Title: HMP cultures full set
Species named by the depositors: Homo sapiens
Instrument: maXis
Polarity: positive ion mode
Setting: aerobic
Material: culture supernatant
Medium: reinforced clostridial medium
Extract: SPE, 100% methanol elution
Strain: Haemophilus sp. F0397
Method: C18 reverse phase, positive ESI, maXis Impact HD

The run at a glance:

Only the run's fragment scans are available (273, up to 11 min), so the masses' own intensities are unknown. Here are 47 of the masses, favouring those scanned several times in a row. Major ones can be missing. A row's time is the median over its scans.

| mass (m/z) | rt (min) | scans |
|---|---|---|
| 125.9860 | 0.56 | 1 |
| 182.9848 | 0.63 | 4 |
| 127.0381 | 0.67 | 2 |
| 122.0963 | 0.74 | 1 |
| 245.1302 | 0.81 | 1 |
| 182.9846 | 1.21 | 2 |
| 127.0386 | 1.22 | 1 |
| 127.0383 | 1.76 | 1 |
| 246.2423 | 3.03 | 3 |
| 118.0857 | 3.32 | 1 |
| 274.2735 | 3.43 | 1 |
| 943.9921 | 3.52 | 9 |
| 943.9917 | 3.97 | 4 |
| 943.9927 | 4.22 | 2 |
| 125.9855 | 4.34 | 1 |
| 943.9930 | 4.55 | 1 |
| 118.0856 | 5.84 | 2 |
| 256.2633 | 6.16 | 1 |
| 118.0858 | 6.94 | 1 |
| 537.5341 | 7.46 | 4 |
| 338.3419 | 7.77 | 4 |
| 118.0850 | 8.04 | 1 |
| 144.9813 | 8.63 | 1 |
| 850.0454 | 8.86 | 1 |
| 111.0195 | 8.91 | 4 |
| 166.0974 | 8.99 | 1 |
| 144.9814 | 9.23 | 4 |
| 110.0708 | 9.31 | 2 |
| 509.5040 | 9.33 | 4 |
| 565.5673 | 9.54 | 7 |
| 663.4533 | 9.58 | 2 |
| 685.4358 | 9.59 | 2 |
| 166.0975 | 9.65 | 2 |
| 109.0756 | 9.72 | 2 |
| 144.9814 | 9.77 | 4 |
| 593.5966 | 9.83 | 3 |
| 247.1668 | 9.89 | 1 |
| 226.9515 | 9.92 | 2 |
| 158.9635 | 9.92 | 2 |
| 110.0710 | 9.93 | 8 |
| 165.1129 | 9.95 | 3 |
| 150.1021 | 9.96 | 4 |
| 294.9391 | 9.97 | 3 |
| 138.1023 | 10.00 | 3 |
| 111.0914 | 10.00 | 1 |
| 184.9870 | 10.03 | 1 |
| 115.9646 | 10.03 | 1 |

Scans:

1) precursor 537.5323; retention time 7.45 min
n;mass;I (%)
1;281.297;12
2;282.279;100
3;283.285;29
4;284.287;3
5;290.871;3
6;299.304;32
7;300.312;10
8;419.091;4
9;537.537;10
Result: Tentatively N-[2-(hexadecanoylamino)ethyl]hexadecanamide, CCCCCCCCCCCCCCCC(=O)NCCNC(=O)CCCCCCCCCCCCCCC or a related isomer (C34H68N2O2, [M+H]+). Class: Fatty Acyls.
Annotated peaks: 282.279 = C18H36NO+; 299.304 = C18H39N2O+; 537.537 = C34H69N2O2+ precursor

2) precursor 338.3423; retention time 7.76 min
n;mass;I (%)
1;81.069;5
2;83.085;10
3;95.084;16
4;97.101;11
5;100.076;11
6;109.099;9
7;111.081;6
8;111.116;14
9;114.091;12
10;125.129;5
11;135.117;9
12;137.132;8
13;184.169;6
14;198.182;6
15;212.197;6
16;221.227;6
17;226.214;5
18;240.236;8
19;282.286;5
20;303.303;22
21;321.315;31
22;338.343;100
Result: Ion C22H44NO+, likely [M+H]+ of C22H43NO; structure open.
Annotated peaks: 81.069 = C6H9+; 83.085 = C6H11+; 95.084 = C7H11+; 97.101 = C7H13+; 100.076 = C5H10NO+; 111.081 = C7H11O+; 111.116 = C8H15+; 114.091 = C6H12NO+; 135.117 = C10H15+; 137.132 = C10H17+; 184.169 = C11H22NO+; 221.227 = C16H29+; 226.214 = C14H28NO+; 303.303 = C22H39+ loss of H2O + NH3; 321.315 = C22H41O+ loss of NH3; 338.343 = C22H44NO+ precursor

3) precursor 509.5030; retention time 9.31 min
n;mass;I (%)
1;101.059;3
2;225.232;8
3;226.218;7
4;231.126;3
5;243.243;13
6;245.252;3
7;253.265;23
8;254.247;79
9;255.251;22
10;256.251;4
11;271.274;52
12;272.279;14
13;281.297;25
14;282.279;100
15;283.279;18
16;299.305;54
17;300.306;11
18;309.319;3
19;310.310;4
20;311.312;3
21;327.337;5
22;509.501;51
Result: Ion C32H65N2O2+, likely [M+H]+ of C32H64N2O2; structure open. Class: Fatty Acyls.
Annotated peaks: 225.232 = C14H29N2+; 243.243 = C14H31N2O+; 253.265 = C16H33N2+; 254.247 = C16H32NO+; 271.274 = C16H35N2O+; 282.279 = C18H36NO+; 299.305 = C18H39N2O+; 327.337 = C20H43N2O+; 509.501 = C32H65N2O2+ precursor
Ranked candidates for C32H64N2O2 [M+H]+: N-[2-(tetradecanoylamino)ethyl]hexadecanamide, CCCCCCCCCCCCCCCC(=O)NCCNC(=O)CCCCCCCCCCCCC (0.50); not listed (0.50)

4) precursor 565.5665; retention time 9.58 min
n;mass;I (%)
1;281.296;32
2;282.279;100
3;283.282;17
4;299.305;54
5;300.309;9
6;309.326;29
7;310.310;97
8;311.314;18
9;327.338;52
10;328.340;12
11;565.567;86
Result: [M+H]+ of C36H72N2O2; probably N-[2-(hexadecanoylamino)ethyl]octadecanamide, CCCCCCCCCCCCCCCCCC(=O)NCCNC(=O)CCCCCCCCCCCCCCC or a near isomer. Class: Fatty Acyls.
Annotated peaks: 281.296 = C18H37N2+; 282.279 = C18H36NO+; 299.305 = C18H39N2O+; 309.326 = C20H41N2+; 310.310 = C20H40NO+; 327.338 = C20H43N2O+

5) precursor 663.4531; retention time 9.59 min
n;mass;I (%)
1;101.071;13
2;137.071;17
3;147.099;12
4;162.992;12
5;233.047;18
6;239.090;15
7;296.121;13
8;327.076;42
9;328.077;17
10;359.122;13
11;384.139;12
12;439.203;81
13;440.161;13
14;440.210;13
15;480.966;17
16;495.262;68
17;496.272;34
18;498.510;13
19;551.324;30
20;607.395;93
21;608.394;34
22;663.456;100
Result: Ion C42H64O4P+, likely [M+H]+ of C42H63O4P; structure open.

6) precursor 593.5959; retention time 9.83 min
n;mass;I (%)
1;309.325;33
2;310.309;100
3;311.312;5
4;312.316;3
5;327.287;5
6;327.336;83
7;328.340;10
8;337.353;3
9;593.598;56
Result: [M+H]+ of C38H76N2O2; probably CCCCCCCCCCCCCCCCCC(=O)NCCNC(=O)CCCCCCCCCCCCCCCCC or a near isomer. Class: Fatty Acyls.
Annotated peaks: 309.325 = C20H41N2+; 310.309 = C20H40NO+; 327.336 = C20H43N2O+; 593.598 = C38H77N2O2+ precursor

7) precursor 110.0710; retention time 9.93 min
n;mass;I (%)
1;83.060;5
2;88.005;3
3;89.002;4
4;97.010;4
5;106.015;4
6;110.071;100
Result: Ion C5H8N3+, likely [M+H]+ of C5H7N3; structure open.

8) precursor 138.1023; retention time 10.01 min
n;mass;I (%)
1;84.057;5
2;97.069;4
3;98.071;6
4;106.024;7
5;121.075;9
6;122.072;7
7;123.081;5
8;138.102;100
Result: Ion C7H12N3+, likely [M+H]+ of C7H11N3; structure open.
Annotated peaks: 98.071 = C4H8N3+ loss of C3H4; 121.075 = C7H9N2+ loss of NH3; 122.072 = C6H8N3+ loss of CH4; 138.102 = C7H12N3+ precursor
Ranked candidates for C7H11N3 [M+H]+: 2,4,6-triaminotoluene, Cc1c(N)cc(N)cc1N (0.22); 3-methyl-4-propan-2-ylidene-1H-pyrazol-5-imine, CC1=NNC(=N)C1=C(C)C (0.03); 5,6-dimethylpyridine-3,4-diamine, Cc1ncc(N)c(N)c1C (0.03); not listed (0.72)

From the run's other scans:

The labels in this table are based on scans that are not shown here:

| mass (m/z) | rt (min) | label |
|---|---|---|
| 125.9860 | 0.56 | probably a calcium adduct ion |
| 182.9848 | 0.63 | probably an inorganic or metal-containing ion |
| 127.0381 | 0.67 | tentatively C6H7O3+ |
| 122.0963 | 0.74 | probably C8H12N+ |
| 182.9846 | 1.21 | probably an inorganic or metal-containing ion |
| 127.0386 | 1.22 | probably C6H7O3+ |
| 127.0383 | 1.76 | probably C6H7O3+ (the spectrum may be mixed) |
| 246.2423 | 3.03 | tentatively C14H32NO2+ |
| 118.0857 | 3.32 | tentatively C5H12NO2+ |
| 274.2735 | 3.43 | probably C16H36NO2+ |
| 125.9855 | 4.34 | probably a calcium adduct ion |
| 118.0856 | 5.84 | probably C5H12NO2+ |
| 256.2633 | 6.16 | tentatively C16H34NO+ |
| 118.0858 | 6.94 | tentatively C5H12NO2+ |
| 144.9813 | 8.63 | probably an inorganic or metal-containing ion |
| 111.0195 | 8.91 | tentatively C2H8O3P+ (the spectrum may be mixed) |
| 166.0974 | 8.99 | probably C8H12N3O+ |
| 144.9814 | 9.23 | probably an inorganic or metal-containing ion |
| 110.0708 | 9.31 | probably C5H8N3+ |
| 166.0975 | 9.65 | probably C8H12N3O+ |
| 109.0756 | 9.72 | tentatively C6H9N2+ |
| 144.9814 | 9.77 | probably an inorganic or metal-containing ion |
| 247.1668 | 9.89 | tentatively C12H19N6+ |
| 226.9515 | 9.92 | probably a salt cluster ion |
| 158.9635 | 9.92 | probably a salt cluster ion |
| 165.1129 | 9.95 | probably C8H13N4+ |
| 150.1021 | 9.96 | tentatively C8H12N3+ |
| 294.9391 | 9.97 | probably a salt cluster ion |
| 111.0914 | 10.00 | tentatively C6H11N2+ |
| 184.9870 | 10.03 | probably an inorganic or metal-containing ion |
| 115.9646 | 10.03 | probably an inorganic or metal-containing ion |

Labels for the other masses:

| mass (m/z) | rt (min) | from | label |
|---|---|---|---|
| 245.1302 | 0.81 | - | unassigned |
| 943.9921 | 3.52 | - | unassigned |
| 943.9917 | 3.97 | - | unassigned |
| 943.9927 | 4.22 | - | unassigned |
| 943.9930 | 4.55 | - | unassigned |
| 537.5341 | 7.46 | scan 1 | tentatively N-[2-(hexadecanoylamino)ethyl]hexadecanamide or an isomer, C34H68N2O2 [M+H]+, usually a lab contaminant |
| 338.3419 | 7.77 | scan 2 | probably C22H43NO [M+H]+ |
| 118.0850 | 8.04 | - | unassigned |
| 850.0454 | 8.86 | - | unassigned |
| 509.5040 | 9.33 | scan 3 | probably C32H64N2O2 [M+H]+ |
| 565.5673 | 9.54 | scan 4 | likely N-[2-(hexadecanoylamino)ethyl]octadecanamide or an isomer, C36H72N2O2 [M+H]+, usually a lab contaminant |
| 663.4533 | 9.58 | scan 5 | probably C42H63O4P [M+H]+ |
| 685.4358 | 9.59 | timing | probably [M+Na]+ of the molecule that gives 663.4533 (C42H63O4P) |
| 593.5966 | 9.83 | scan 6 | likely CCCCCCCCCCCCCCCCCC(=O)NCCNC(=O)CCCCCCCCCCCCCCCCC or an isomer, C38H76N2O2 [M+H]+, usually a lab contaminant |
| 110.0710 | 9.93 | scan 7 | probably C5H7N3 [M+H]+ |
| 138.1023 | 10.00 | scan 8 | probably C7H11N3 [M+H]+ |

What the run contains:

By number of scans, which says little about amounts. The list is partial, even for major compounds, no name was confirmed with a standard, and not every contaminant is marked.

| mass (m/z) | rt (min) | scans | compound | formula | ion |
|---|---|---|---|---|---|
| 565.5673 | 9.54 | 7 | likely N-[2-(hexadecanoylamino)ethyl]octadecanamide or an isomer, usually a lab contaminant | C36H72N2O2 | [M+H]+ |
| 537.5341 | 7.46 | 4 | tentatively N-[2-(hexadecanoylamino)ethyl]hexadecanamide or an isomer, usually a lab contaminant | C34H68N2O2 | [M+H]+ |
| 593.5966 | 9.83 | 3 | likely CCCCCCCCCCCCCCCCCC(=O)NCCNC(=O)CCCCCCCCCCCCCCCCC or an isomer, usually a lab contaminant | C38H76N2O2 | [M+H]+ |